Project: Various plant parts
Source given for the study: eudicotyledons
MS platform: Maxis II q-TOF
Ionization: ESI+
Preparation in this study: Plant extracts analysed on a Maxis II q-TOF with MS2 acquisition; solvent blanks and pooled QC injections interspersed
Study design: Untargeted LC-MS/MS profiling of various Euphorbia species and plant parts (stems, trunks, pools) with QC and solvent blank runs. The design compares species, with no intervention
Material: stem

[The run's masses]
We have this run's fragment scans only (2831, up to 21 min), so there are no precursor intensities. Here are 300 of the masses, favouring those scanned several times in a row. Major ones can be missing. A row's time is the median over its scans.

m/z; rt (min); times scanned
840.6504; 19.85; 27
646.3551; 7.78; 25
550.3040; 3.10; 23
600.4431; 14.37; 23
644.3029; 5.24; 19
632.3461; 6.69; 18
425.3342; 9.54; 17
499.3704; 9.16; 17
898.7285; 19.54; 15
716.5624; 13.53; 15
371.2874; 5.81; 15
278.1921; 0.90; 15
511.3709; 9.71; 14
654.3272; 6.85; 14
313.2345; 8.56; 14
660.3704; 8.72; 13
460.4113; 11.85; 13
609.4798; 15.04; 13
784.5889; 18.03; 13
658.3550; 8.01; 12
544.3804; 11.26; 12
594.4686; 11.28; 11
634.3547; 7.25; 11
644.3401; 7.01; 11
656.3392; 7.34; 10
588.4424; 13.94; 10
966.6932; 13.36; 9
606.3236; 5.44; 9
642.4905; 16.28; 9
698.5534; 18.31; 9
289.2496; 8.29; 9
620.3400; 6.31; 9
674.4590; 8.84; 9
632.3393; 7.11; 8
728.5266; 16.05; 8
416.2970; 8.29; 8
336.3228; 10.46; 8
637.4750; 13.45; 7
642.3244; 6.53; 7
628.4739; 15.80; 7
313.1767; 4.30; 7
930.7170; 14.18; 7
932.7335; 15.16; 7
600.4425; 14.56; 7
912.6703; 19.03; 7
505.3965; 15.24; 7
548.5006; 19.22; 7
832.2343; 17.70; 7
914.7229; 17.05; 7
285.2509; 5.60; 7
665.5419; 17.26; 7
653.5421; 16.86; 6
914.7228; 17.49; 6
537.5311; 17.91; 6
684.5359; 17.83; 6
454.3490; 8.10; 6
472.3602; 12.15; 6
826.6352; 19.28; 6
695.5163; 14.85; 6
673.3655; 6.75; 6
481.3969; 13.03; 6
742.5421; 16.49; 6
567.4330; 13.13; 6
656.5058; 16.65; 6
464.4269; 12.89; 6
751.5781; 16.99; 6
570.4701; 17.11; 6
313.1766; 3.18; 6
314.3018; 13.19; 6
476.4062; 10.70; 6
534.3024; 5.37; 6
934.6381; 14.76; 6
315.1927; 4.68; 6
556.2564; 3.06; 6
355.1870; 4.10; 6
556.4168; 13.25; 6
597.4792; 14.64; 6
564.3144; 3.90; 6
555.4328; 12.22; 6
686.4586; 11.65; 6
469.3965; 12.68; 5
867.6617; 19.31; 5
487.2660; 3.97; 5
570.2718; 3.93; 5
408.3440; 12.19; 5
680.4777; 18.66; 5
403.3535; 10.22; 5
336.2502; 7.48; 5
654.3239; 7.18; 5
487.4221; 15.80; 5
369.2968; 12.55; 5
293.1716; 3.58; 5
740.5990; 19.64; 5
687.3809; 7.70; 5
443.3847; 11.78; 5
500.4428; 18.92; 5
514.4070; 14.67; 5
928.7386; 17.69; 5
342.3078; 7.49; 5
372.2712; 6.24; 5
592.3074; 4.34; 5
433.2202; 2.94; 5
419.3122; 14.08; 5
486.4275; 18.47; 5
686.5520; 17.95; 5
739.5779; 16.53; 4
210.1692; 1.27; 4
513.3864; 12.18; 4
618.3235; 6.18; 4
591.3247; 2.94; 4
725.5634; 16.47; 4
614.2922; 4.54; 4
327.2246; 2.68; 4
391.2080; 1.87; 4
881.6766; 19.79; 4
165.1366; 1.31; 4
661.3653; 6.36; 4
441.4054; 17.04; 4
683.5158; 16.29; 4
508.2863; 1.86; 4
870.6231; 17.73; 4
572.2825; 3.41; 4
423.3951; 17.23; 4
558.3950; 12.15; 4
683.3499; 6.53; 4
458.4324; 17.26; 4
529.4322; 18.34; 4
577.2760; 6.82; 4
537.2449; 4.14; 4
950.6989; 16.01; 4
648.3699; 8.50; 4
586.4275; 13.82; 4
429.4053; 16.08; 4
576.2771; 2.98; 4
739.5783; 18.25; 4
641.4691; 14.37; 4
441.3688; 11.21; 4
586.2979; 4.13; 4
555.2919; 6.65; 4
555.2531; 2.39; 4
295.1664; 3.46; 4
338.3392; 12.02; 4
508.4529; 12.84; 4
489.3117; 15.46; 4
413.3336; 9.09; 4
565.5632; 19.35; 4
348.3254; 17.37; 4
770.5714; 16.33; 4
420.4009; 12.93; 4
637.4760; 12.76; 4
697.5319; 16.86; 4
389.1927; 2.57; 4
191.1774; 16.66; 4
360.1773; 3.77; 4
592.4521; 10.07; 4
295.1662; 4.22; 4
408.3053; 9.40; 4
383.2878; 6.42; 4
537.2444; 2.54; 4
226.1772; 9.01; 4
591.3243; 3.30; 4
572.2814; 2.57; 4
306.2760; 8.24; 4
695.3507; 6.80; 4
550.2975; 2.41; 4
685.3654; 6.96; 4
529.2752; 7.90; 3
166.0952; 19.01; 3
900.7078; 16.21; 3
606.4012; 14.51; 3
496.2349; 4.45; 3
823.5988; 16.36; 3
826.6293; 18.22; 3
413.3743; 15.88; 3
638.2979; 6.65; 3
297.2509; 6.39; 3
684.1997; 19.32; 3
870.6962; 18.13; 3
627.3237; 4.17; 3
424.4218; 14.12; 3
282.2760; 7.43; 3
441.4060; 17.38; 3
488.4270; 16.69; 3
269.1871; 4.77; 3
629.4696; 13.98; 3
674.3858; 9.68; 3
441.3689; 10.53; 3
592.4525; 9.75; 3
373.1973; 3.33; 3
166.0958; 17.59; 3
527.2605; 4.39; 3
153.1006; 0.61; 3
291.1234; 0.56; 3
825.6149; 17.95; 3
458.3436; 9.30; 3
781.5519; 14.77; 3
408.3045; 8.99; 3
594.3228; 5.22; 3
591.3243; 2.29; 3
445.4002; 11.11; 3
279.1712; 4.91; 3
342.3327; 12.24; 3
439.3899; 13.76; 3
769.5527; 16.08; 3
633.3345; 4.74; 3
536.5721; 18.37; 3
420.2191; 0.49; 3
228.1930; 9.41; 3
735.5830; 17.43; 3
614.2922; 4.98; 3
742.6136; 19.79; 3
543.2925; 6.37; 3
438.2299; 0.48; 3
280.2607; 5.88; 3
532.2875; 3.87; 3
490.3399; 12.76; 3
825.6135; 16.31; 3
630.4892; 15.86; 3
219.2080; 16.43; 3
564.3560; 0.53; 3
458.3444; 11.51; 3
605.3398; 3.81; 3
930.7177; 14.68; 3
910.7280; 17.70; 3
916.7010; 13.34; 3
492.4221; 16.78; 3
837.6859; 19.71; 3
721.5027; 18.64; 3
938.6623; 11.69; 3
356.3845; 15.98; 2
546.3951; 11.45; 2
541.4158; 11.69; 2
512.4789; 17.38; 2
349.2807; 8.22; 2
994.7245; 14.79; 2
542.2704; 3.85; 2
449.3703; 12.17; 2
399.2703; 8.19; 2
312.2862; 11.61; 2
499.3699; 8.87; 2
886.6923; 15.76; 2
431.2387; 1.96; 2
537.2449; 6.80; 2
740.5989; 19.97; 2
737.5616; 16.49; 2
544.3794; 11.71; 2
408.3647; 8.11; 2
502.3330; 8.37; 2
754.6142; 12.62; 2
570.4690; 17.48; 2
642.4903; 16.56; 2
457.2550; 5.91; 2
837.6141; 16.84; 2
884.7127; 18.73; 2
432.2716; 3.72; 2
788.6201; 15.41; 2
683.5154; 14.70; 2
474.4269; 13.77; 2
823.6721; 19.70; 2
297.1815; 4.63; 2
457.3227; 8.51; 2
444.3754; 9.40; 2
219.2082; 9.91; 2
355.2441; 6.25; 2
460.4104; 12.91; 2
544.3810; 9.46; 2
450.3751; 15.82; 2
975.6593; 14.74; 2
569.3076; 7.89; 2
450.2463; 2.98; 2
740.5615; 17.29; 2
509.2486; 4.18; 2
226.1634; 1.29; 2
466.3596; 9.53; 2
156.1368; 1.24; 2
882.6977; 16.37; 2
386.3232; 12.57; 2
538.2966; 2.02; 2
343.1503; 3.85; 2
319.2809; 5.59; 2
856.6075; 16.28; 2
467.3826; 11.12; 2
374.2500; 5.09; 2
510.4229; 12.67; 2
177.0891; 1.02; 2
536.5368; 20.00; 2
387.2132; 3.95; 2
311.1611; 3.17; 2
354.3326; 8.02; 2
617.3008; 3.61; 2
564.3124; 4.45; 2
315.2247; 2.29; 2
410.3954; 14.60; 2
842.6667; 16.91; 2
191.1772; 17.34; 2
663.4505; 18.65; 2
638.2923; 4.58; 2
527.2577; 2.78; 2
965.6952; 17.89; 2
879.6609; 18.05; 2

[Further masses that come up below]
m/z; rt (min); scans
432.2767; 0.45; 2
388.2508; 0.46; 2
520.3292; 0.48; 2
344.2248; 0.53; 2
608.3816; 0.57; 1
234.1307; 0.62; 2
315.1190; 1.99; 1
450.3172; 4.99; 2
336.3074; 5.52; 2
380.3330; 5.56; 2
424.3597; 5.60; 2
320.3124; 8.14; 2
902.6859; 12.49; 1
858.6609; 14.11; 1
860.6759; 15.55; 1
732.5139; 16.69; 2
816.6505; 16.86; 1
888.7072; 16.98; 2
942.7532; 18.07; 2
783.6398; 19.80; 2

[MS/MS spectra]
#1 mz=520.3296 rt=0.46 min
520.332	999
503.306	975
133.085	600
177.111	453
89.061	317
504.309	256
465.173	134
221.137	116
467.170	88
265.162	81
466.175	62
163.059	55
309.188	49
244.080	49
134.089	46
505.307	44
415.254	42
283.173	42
[M+NH4]+ of C22H46O12, probably undecaethylene glycol, OCCOCCOCCOCCOCCOCCOCCOCCOCCOCCOCCO. Confidence 0.84. Class: Organooxygen compounds.
Candidates for C22H46O12 [M+NH4]+, with the chance of each:
  undecaethylene glycol, OCCOCCOCCOCCOCCOCCOCCOCCOCCOCCOCCO 84%
  something else 16%

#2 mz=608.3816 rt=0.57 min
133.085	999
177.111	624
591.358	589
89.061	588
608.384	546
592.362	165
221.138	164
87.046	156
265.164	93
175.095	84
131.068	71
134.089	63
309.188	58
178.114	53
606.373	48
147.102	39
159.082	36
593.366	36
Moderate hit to HO-PEG13-OH, C(CO)OCCOCCOCCOCCOCCOCCOCCOCCOCCOCCOCCOCCO; C26H54O14 as [M+NH4]+. The formula is firmer than the structure.

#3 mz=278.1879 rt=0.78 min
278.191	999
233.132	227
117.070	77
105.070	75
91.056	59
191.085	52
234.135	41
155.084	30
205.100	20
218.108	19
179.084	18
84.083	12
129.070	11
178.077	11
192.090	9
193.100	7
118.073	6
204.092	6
Fragment formulas: 233.132 C18H17+, 117.070 C9H9+, 105.070 C8H9+. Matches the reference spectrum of Amitriptyline. Formula C20H23N, ion [M+H]+, structure C1Cc2ccccc2C(=CCCN(C)C)c2ccccc21. Compound class: Dibenzocycloheptenes.

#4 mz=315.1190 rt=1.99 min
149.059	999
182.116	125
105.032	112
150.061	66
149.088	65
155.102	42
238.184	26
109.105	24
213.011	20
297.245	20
[M+H]+ of C18H18O5, probably Diethylene glycol dibenzoate, O=C(OCCOCCOC(=O)c1ccccc1)c1ccccc1. This scan alone may not settle the call. Confidence 0.74.
Candidates for C18H18O5 [M+H]+, with the chance of each:
  Diethylene glycol dibenzoate, O=C(OCCOCCOC(=O)c1ccccc1)c1ccccc1 74%
  something else 26%

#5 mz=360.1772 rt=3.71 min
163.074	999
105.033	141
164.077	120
Assigned ions: 163.074 C10H11O2+, 105.033 C7H5O+. Tentatively Di(propylene glycol) dibenzoate, CC(COCC(C)OC(=O)c1ccccc1)OC(=O)c1ccccc1 (C20H22O5, [M+NH4]+). Confidence 0.63. Class: Benzene and substituted derivatives.
Candidates for C20H22O5 [M+NH4]+, with the chance of each:
  Di(propylene glycol) dibenzoate, CC(COCC(C)OC(=O)c1ccccc1)OC(=O)c1ccccc1 63%
  2-(2-benzoyloxypropoxy)propyl benzoate, CC(COC(=O)c1ccccc1)OCC(C)OC(=O)c1ccccc1 14%
  2-(1-benzoyloxypropan-2-yloxy)propyl benzoate, CC(COC(=O)c1ccccc1)OC(C)COC(=O)c1ccccc1 6%
  3-(3-benzoyloxypropoxy)propyl benzoate, O=C(OCCCOCCCOC(=O)c1ccccc1)c1ccccc1 4%
  something else 13%

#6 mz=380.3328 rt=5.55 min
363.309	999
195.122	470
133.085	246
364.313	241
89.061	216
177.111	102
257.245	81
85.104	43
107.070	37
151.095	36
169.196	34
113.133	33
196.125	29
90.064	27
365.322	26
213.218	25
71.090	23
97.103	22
Tentatively 3,6,9,12-Tetraoxatetracosan-1-ol, CCCCCCCCCCCCOCCOCCOCCOCCO or a related isomer (C20H42O5, [M+NH4]+). Confidence 0.59. Class: Organooxygen compounds.

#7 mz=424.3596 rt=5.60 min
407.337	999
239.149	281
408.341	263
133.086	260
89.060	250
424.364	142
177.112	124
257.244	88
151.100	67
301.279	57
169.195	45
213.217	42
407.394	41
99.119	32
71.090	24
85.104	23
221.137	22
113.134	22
Tentatively Laureth-5, CCCCCCCCCCCCOCCOCCOCCOCCOCCO or a related isomer (C22H46O6, [M+NH4]+). Confidence 0.59. Class: Organooxygen compounds.

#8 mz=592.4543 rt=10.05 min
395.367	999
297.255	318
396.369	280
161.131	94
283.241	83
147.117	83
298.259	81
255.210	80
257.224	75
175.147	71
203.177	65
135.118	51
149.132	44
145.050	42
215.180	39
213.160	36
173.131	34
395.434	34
Assigned ions: 395.367 C29H47+, 297.255 C22H33+, 161.131 C12H17+. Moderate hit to Stigmasterol glucoside, CCC(C=CC(C)C1CCC2C3CC=C4CC(OC5OC(CO)C(O)C(O)C5O)CCC4(C)C3CCC12C)C(C)C; C35H58O6 as [M+NH4]+. The formula is firmer than the structure. Belongs to Lipids and lipid-like molecules > Steroids and steroid derivatives.

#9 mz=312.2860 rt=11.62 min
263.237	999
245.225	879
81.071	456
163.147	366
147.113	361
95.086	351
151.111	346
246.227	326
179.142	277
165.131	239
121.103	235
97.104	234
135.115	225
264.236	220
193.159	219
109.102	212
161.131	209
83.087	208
Tentatively the lipid FA 18:2 methyl ester (C19H34O2, [M+NH4]+). This scan alone may not settle the call. Confidence 0.54.

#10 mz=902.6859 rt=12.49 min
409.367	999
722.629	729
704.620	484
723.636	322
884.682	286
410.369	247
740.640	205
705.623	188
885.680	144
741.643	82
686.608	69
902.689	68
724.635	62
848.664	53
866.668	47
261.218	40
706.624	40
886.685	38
Tentatively the lipid HexCer 44:2;O6 (C50H95NO12, [M+H]+). Confidence 0.58.

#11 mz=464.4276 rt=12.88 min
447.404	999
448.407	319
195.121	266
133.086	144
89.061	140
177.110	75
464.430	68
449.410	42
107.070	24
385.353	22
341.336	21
Tentatively 2-[2-[2-(2-octadecoxyethoxy)ethoxy]ethoxy]ethanol, CCCCCCCCCCCCCCCCCCOCCOCCOCCOCCO or a related isomer (C26H54O5, [M+NH4]+). Confidence 0.56. Class: Organooxygen compounds.

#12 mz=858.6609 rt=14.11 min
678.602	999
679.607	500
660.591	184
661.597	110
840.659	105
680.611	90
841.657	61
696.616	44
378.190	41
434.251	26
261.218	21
Peaks explained: 840.659 C48H90NO10+, 696.616 C42H82NO6+, 679.607 C46H79O3+, 678.602 C42H80NO5+, 660.591 C42H78NO4+, 378.190 C20H28NO6+. Likely the lipid HexCer 42:2;O5 (C48H91NO11, [M+H]+). Confidence 0.88.

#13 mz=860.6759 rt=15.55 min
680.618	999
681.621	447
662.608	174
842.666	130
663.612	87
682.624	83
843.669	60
Tentatively the lipid HexCer 42:1;O5 (C48H93NO11, [M+H]+). Confidence 0.65.

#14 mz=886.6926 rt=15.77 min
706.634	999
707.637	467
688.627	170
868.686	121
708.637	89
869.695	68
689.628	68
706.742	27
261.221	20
Peaks explained: 868.686 C50H94NO10+, 706.634 C44H84NO5+, 688.627 C44H82NO4+. Likely the lipid HexCer 44:2;O5 (C50H95NO11, [M+H]+). Confidence 0.80.

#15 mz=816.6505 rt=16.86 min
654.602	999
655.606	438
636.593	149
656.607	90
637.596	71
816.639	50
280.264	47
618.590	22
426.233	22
[M+H]+ of HexCer 40:1;O4, C46H89NO10. Confidence 0.93.

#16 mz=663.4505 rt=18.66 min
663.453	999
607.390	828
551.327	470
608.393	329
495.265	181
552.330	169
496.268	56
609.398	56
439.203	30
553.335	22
Level 2: Tris(2,4-di-tert-butylphenyl)phosphate | C42H63O4P | [M+H]+ | CC(C)(C)c1ccc(OP(=O)(Oc2ccc(C(C)(C)C)cc2C(C)(C)C)Oc2ccc(C(C)(C)C)cc2C(C)(C)C)c(C(C)(C)C)c1. Belongs to Organic acids and derivatives / Organic phosphoric acids and derivatives.

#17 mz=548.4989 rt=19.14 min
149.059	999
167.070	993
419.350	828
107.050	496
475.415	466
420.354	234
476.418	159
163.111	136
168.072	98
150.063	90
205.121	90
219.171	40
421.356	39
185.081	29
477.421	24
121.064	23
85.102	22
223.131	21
[M+NH4]+ of C35H62O3; probably Irganox 1076, CCCCCCCCCCCCCCCCCCOC(=O)CCc1cc(C(C)(C)C)c(O)c(C(C)(C)C)c1 or a near isomer. Confidence 0.72. Class: Fatty Acyls.

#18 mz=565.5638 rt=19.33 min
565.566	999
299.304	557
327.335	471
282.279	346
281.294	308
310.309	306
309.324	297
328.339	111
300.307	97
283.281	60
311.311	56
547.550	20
Assigned ions: 327.335 C20H43N2O+, 310.309 C20H40NO+, 309.324 C20H41N2+, 299.304 C18H39N2O+, 282.279 C18H36NO+, 281.294 C18H37N2+. [M+H]+ of C36H72N2O2; probably N-[2-(hexadecanoylamino)ethyl]octadecanamide, CCCCCCCCCCCCCCCCCC(=O)NCCNC(=O)CCCCCCCCCCCCCCC or a near isomer. Confidence 0.72.

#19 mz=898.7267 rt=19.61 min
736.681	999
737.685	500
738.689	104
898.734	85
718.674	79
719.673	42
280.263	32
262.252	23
Tentatively the lipid HexCer 46:2;O4 (C52H99NO10, [M+H]+). Confidence 0.50.

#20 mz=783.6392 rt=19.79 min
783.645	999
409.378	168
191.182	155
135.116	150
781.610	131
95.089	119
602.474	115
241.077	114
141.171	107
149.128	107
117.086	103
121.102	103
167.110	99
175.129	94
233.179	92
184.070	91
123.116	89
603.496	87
sphingomyelin; SM 40:3;O2; C45H87N2O6P; [M+H]+. Only the total of carbons and double bonds is known.

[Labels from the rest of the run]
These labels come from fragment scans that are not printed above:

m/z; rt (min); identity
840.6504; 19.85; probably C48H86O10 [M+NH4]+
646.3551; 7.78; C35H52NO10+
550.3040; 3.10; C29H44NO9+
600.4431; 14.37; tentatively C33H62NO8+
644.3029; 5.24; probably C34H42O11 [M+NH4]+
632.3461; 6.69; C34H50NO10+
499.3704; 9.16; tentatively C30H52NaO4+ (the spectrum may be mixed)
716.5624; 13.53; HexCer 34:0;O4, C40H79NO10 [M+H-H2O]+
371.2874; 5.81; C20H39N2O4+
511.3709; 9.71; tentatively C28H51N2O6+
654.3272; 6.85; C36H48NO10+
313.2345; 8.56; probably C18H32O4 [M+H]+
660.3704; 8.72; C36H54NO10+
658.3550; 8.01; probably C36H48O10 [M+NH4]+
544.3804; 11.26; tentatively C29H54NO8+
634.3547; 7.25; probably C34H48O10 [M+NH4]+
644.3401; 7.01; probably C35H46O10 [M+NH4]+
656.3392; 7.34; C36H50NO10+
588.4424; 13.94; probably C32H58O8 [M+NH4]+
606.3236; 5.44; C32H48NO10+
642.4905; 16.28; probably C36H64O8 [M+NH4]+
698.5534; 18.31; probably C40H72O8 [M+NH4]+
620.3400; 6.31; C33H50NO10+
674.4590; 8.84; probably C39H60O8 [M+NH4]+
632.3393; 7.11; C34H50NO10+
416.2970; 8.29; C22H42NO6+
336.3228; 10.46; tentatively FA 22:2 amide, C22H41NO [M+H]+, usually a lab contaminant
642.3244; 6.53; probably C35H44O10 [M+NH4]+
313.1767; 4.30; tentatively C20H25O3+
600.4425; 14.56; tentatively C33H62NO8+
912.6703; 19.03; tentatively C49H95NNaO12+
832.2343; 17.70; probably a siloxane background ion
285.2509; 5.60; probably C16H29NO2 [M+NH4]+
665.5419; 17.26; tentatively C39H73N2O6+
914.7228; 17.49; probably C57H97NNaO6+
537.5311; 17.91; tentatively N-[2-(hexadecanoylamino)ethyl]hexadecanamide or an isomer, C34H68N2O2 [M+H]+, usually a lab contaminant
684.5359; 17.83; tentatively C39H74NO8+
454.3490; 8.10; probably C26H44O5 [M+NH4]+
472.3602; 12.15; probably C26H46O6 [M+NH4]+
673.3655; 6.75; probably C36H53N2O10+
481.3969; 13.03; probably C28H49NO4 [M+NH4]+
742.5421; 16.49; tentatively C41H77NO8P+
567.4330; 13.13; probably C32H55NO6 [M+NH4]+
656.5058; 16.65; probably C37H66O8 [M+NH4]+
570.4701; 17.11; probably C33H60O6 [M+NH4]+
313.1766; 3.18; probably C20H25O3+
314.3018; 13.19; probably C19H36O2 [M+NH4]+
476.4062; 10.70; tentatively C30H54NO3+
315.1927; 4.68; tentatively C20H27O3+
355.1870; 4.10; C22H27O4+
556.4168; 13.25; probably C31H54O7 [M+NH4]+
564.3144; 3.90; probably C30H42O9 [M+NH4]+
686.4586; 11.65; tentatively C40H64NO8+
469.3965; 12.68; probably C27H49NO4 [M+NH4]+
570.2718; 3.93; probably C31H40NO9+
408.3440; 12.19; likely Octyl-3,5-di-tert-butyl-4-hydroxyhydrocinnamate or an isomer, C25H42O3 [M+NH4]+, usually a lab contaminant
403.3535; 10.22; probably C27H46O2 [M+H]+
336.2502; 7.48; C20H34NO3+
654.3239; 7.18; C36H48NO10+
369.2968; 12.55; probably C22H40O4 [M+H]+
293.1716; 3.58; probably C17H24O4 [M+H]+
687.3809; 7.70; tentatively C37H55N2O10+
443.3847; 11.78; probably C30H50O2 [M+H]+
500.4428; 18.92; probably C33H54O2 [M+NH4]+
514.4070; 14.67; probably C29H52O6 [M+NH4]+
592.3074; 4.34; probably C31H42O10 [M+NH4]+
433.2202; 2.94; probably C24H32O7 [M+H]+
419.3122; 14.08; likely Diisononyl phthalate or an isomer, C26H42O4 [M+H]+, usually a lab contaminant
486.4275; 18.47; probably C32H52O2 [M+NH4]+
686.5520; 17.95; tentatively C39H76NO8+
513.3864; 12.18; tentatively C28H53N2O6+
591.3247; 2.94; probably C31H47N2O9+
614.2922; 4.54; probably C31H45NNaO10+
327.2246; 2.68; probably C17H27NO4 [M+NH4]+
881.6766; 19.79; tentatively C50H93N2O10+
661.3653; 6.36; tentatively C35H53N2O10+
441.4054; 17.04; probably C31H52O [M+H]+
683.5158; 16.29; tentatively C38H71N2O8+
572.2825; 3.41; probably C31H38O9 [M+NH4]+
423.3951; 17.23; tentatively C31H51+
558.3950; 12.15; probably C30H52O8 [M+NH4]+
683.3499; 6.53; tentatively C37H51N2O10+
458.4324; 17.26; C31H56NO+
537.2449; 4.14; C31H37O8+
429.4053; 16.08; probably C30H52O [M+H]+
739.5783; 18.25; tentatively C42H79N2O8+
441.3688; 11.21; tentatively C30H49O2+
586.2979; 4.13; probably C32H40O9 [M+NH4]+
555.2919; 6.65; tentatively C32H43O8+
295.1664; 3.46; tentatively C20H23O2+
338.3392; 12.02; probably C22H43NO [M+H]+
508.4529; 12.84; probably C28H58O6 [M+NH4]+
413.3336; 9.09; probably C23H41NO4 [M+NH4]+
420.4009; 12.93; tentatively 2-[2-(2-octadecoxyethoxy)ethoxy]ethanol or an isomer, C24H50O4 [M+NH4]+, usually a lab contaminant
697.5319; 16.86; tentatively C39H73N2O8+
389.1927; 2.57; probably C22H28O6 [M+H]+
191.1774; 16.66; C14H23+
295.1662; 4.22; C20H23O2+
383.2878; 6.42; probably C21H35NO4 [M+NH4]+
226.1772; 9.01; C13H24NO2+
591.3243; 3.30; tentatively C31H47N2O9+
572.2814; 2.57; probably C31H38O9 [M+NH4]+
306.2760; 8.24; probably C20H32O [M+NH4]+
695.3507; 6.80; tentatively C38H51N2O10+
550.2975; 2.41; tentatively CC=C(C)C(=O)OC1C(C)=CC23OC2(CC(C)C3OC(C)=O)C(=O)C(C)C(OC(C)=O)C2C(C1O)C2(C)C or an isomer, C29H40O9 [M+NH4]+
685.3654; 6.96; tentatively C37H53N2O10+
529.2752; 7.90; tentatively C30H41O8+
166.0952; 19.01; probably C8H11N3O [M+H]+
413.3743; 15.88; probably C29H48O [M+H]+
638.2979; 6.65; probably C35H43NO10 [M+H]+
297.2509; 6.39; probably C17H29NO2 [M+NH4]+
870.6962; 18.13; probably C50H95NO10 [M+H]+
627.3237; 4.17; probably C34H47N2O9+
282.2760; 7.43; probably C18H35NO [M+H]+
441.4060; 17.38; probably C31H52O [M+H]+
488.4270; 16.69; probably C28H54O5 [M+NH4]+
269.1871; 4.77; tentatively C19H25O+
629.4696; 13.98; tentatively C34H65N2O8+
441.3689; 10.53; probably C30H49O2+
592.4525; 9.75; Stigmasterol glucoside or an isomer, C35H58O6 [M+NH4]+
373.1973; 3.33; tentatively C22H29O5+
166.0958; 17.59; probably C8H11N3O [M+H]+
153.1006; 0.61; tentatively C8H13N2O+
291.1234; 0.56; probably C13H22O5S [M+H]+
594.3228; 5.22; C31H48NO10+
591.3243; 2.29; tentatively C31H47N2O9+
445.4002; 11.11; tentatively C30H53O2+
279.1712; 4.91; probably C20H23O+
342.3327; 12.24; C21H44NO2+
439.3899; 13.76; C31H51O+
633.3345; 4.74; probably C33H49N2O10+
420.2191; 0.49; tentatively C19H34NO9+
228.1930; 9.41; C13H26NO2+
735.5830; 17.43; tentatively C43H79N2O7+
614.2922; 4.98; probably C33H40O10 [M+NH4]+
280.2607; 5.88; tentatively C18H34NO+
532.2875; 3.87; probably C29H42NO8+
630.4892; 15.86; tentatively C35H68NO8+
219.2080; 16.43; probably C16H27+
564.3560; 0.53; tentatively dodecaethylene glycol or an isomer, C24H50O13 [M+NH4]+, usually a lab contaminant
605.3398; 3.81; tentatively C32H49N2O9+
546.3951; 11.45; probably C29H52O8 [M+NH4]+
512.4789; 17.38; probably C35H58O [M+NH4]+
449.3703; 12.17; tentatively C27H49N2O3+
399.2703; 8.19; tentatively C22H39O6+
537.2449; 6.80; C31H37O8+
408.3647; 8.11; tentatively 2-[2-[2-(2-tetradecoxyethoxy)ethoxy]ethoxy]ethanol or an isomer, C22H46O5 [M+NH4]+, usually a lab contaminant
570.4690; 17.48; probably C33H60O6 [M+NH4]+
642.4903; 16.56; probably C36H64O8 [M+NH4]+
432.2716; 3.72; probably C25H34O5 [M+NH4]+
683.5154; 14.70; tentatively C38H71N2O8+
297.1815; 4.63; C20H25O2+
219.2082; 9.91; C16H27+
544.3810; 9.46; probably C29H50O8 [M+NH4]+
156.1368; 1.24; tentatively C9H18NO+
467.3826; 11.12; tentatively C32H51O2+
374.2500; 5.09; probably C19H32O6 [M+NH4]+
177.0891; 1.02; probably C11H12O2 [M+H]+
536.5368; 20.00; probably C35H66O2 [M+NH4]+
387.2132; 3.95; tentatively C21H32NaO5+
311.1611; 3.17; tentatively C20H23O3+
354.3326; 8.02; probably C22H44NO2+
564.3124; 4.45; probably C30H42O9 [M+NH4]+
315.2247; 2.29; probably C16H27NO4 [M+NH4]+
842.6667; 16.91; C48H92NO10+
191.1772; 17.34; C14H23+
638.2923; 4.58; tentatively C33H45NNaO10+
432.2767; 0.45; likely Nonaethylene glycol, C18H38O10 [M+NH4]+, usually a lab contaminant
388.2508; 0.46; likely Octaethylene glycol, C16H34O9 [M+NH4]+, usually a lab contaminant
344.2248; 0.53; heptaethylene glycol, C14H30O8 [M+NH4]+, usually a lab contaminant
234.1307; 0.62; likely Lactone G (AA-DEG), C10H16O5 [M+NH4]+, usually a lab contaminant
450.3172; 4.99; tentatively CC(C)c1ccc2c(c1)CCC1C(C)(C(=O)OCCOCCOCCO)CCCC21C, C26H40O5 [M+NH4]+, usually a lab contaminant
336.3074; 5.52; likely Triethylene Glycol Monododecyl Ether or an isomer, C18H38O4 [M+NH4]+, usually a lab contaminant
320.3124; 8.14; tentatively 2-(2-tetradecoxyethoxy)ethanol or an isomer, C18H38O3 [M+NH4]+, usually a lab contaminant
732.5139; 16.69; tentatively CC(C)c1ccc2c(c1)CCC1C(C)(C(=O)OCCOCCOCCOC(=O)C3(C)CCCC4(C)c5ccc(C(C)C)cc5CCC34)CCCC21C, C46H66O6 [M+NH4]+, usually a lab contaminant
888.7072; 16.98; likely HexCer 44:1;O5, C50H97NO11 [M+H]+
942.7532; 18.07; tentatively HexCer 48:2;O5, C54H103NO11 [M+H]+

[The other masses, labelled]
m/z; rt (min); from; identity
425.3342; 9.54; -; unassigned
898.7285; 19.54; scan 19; tentatively HexCer 46:2;O4, C52H99NO10 [M+H]+
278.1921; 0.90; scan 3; putatively Amitriptyline, C20H23N [M+H]+
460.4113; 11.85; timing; probably [M+NH4]+ of the molecule that gives 443.3847 (C30H50O2)
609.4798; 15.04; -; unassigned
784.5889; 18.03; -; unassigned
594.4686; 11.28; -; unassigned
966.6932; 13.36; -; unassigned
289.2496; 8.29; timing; probably [M+H]+ of the molecule that gives 306.2760 (C20H32O)
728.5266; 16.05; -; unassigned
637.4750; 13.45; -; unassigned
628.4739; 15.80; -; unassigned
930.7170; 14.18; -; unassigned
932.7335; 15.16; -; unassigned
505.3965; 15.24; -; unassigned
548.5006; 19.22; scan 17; likely Irganox 1076 or an isomer, C35H62O3 [M+NH4]+, usually a lab contaminant
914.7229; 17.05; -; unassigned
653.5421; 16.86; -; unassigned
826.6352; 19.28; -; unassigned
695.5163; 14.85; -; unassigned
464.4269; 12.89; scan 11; tentatively 2-[2-[2-(2-octadecoxyethoxy)ethoxy]ethoxy]ethanol or an isomer, C26H54O5 [M+NH4]+, usually a lab contaminant
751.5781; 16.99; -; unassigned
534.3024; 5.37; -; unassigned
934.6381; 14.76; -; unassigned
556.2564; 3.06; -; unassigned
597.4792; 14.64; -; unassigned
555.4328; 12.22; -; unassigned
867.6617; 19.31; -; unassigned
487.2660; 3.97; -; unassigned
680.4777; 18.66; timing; probably [M+NH4]+ of the molecule that gives 663.4505 (putatively Tris(2,4-di-tert-butylphenyl)phosphate), usually a lab contaminant
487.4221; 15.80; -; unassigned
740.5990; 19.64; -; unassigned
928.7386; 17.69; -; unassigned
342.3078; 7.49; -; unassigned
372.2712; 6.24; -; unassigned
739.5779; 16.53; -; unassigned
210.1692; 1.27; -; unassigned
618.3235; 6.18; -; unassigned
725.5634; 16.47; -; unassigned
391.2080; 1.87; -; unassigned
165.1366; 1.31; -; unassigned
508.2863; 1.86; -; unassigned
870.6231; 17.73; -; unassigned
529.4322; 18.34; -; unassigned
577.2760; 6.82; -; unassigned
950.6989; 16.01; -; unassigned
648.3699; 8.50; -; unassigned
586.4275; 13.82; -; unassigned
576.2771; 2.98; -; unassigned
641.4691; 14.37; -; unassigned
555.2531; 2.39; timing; probably [M+Na]+ of the molecule that gives 550.2975 (C29H40O9)
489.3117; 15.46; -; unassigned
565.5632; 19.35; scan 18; likely N-[2-(hexadecanoylamino)ethyl]octadecanamide or an isomer, C36H72N2O2 [M+H]+, usually a lab contaminant
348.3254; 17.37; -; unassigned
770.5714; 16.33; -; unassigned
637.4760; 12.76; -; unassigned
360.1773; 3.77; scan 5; tentatively Di(propylene glycol) dibenzoate, C20H22O5 [M+NH4]+, usually a lab contaminant
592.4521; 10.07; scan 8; tentatively Stigmasterol glucoside or an isomer, C35H58O6 [M+NH4]+
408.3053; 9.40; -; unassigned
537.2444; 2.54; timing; probably [M+H-H2O]+ of the molecule that gives 572.2814 (C31H38O9)
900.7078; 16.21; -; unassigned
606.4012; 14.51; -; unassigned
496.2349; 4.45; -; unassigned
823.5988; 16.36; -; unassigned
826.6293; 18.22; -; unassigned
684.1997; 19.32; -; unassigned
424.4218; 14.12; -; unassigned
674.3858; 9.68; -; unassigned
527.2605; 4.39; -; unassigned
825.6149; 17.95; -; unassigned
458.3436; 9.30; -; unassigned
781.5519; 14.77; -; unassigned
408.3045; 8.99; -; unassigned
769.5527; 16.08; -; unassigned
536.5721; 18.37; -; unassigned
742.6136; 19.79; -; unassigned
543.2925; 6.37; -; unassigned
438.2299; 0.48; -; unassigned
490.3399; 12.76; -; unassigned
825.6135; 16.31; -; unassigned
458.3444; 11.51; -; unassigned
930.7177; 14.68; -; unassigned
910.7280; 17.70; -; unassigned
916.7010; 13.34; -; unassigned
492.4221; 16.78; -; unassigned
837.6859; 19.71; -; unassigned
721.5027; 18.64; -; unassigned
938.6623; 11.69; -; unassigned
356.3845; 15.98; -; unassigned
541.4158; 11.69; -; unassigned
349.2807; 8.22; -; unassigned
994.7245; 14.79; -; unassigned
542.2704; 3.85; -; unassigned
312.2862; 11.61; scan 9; tentatively FA 18:2 methyl ester, C19H34O2 [M+NH4]+
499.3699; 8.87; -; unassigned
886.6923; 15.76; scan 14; likely HexCer 44:2;O5, C50H95NO11 [M+H]+
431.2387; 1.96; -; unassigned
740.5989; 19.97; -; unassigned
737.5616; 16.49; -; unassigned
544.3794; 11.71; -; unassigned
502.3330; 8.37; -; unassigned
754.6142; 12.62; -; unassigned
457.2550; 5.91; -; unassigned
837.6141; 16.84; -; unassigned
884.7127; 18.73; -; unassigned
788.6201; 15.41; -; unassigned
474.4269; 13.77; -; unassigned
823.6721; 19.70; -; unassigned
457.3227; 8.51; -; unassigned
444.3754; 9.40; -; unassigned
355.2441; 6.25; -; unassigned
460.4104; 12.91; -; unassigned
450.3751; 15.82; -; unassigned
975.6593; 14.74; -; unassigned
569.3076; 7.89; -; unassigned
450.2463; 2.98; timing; probably [M+NH4]+ of the molecule that gives 433.2202 (C24H32O7)
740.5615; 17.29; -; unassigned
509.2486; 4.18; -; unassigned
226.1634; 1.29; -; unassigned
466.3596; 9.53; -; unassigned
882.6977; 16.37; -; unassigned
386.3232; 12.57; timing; probably [M+NH4]+ of the molecule that gives 369.2968 (C22H40O4)
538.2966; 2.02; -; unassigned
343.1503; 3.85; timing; probably [M+H]+ of the molecule that gives 360.1773 (tentatively Di(propylene glycol) dibenzoate), usually a lab contaminant
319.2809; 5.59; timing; probably [M+H]+ of the molecule that gives 336.3074 (likely Triethylene Glycol Monododecyl Ether or an isomer), usually a lab contaminant
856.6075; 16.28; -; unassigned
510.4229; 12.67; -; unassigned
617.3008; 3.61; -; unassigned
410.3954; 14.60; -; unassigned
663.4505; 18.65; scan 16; putatively Tris(2,4-di-tert-butylphenyl)phosphate, C42H63O4P [M+H]+, usually a lab contaminant
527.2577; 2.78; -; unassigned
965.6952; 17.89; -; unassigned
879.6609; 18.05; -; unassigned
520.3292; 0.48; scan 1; likely undecaethylene glycol, C22H46O12 [M+NH4]+, usually a lab contaminant
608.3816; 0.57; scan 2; tentatively HO-PEG13-OH or an isomer, C26H54O14 [M+NH4]+, usually a lab contaminant
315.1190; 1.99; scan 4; likely Diethylene glycol dibenzoate, C18H18O5 [M+H]+, usually a lab contaminant
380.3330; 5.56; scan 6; tentatively 3,6,9,12-Tetraoxatetracosan-1-ol or an isomer, C20H42O5 [M+NH4]+, usually a lab contaminant
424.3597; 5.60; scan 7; tentatively Laureth-5 or an isomer, C22H46O6 [M+NH4]+, usually a lab contaminant
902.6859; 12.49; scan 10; tentatively HexCer 44:2;O6, C50H95NO12 [M+H]+
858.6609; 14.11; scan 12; likely HexCer 42:2;O5, C48H91NO11 [M+H]+
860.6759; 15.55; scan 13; tentatively HexCer 42:1;O5, C48H93NO11 [M+H]+
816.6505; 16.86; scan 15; HexCer 40:1;O4, C46H89NO10 [M+H]+
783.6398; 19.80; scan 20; SM 40:3;O2, C45H87N2O6P [M+H]+

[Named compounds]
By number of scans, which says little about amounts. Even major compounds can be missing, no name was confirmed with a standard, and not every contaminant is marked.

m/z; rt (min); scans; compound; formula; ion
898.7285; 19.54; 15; tentatively HexCer 46:2;O4; C52H99NO10; [M+H]+
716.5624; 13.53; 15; HexCer 34:0;O4; C40H79NO10; [M+H-H2O]+
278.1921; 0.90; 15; putatively Amitriptyline; C20H23N; [M+H]+
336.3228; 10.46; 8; tentatively FA 22:2 amide, usually a lab contaminant; C22H41NO; [M+H]+
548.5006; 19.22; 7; likely Irganox 1076 or an isomer, usually a lab contaminant; C35H62O3; [M+NH4]+
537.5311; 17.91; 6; tentatively N-[2-(hexadecanoylamino)ethyl]hexadecanamide or an isomer, usually a lab contaminant; C34H68N2O2; [M+H]+
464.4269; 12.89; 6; tentatively 2-[2-[2-(2-octadecoxyethoxy)ethoxy]ethoxy]ethanol or an isomer, usually a lab contaminant; C26H54O5; [M+NH4]+
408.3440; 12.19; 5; likely Octyl-3,5-di-tert-butyl-4-hydroxyhydrocinnamate or an isomer, usually a lab contaminant; C25H42O3; [M+NH4]+
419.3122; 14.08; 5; likely Diisononyl phthalate or an isomer, usually a lab contaminant; C26H42O4; [M+H]+
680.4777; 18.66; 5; putatively Tris(2,4-di-tert-butylphenyl)phosphate, usually a lab contaminant; C42H63O4P; probably [M+NH4]+
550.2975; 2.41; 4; tentatively CC=C(C)C(=O)OC1C(C)=CC23OC2(CC(C)C3OC(C)=O)C(=O)C(C)C(OC(C)=O)C2C(C1O)C2(C)C or an isomer; C29H40O9; [M+NH4]+
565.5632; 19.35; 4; likely N-[2-(hexadecanoylamino)ethyl]octadecanamide or an isomer, usually a lab contaminant; C36H72N2O2; [M+H]+
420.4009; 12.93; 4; tentatively 2-[2-(2-octadecoxyethoxy)ethoxy]ethanol or an isomer, usually a lab contaminant; C24H50O4; [M+NH4]+
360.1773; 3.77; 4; tentatively Di(propylene glycol) dibenzoate, usually a lab contaminant; C20H22O5; [M+NH4]+
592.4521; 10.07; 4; tentatively Stigmasterol glucoside or an isomer; C35H58O6; [M+NH4]+
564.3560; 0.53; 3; tentatively dodecaethylene glycol or an isomer, usually a lab contaminant; C24H50O13; [M+NH4]+
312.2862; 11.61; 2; tentatively FA 18:2 methyl ester; C19H34O2; [M+NH4]+
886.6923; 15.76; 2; likely HexCer 44:2;O5; C50H95NO11; [M+H]+
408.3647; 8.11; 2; tentatively 2-[2-[2-(2-tetradecoxyethoxy)ethoxy]ethoxy]ethanol or an isomer, usually a lab contaminant; C22H46O5; [M+NH4]+
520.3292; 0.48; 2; likely undecaethylene glycol, usually a lab contaminant; C22H46O12; [M+NH4]+
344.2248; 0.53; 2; heptaethylene glycol, usually a lab contaminant; C14H30O8; [M+NH4]+
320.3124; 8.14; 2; tentatively 2-(2-tetradecoxyethoxy)ethanol or an isomer, usually a lab contaminant; C18H38O3; [M+NH4]+
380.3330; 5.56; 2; tentatively 3,6,9,12-Tetraoxatetracosan-1-ol or an isomer, usually a lab contaminant; C20H42O5; [M+NH4]+
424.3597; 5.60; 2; tentatively Laureth-5 or an isomer, usually a lab contaminant; C22H46O6; [M+NH4]+
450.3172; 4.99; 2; tentatively CC(C)c1ccc2c(c1)CCC1C(C)(C(=O)OCCOCCOCCO)CCCC21C, usually a lab contaminant; C26H40O5; [M+NH4]+
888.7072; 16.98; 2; likely HexCer 44:1;O5; C50H97NO11; [M+H]+
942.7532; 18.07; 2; tentatively HexCer 48:2;O5; C54H103NO11; [M+H]+
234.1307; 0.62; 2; likely Lactone G (AA-DEG), usually a lab contaminant; C10H16O5; [M+NH4]+
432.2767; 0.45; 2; likely Nonaethylene glycol, usually a lab contaminant; C18H38O10; [M+NH4]+
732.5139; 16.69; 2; tentatively CC(C)c1ccc2c(c1)CCC1C(C)(C(=O)OCCOCCOCCOC(=O)C3(C)CCCC4(C)c5ccc(C(C)C)cc5CCC34)CCCC21C, usually a lab contaminant; C46H66O6; [M+NH4]+
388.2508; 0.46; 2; likely Octaethylene glycol, usually a lab contaminant; C16H34O9; [M+NH4]+
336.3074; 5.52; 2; likely Triethylene Glycol Monododecyl Ether or an isomer, usually a lab contaminant; C18H38O4; [M+NH4]+
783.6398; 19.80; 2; SM 40:3;O2; C45H87N2O6P; [M+H]+
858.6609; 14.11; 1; likely HexCer 42:2;O5; C48H91NO11; [M+H]+
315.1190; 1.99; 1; likely Diethylene glycol dibenzoate, usually a lab contaminant; C18H18O5; [M+H]+
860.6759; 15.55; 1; tentatively HexCer 42:1;O5; C48H93NO11; [M+H]+
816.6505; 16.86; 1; HexCer 40:1;O4; C46H89NO10; [M+H]+
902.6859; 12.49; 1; tentatively HexCer 44:2;O6; C50H95NO12; [M+H]+
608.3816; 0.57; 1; tentatively HO-PEG13-OH or an isomer, usually a lab contaminant; C26H54O14; [M+NH4]+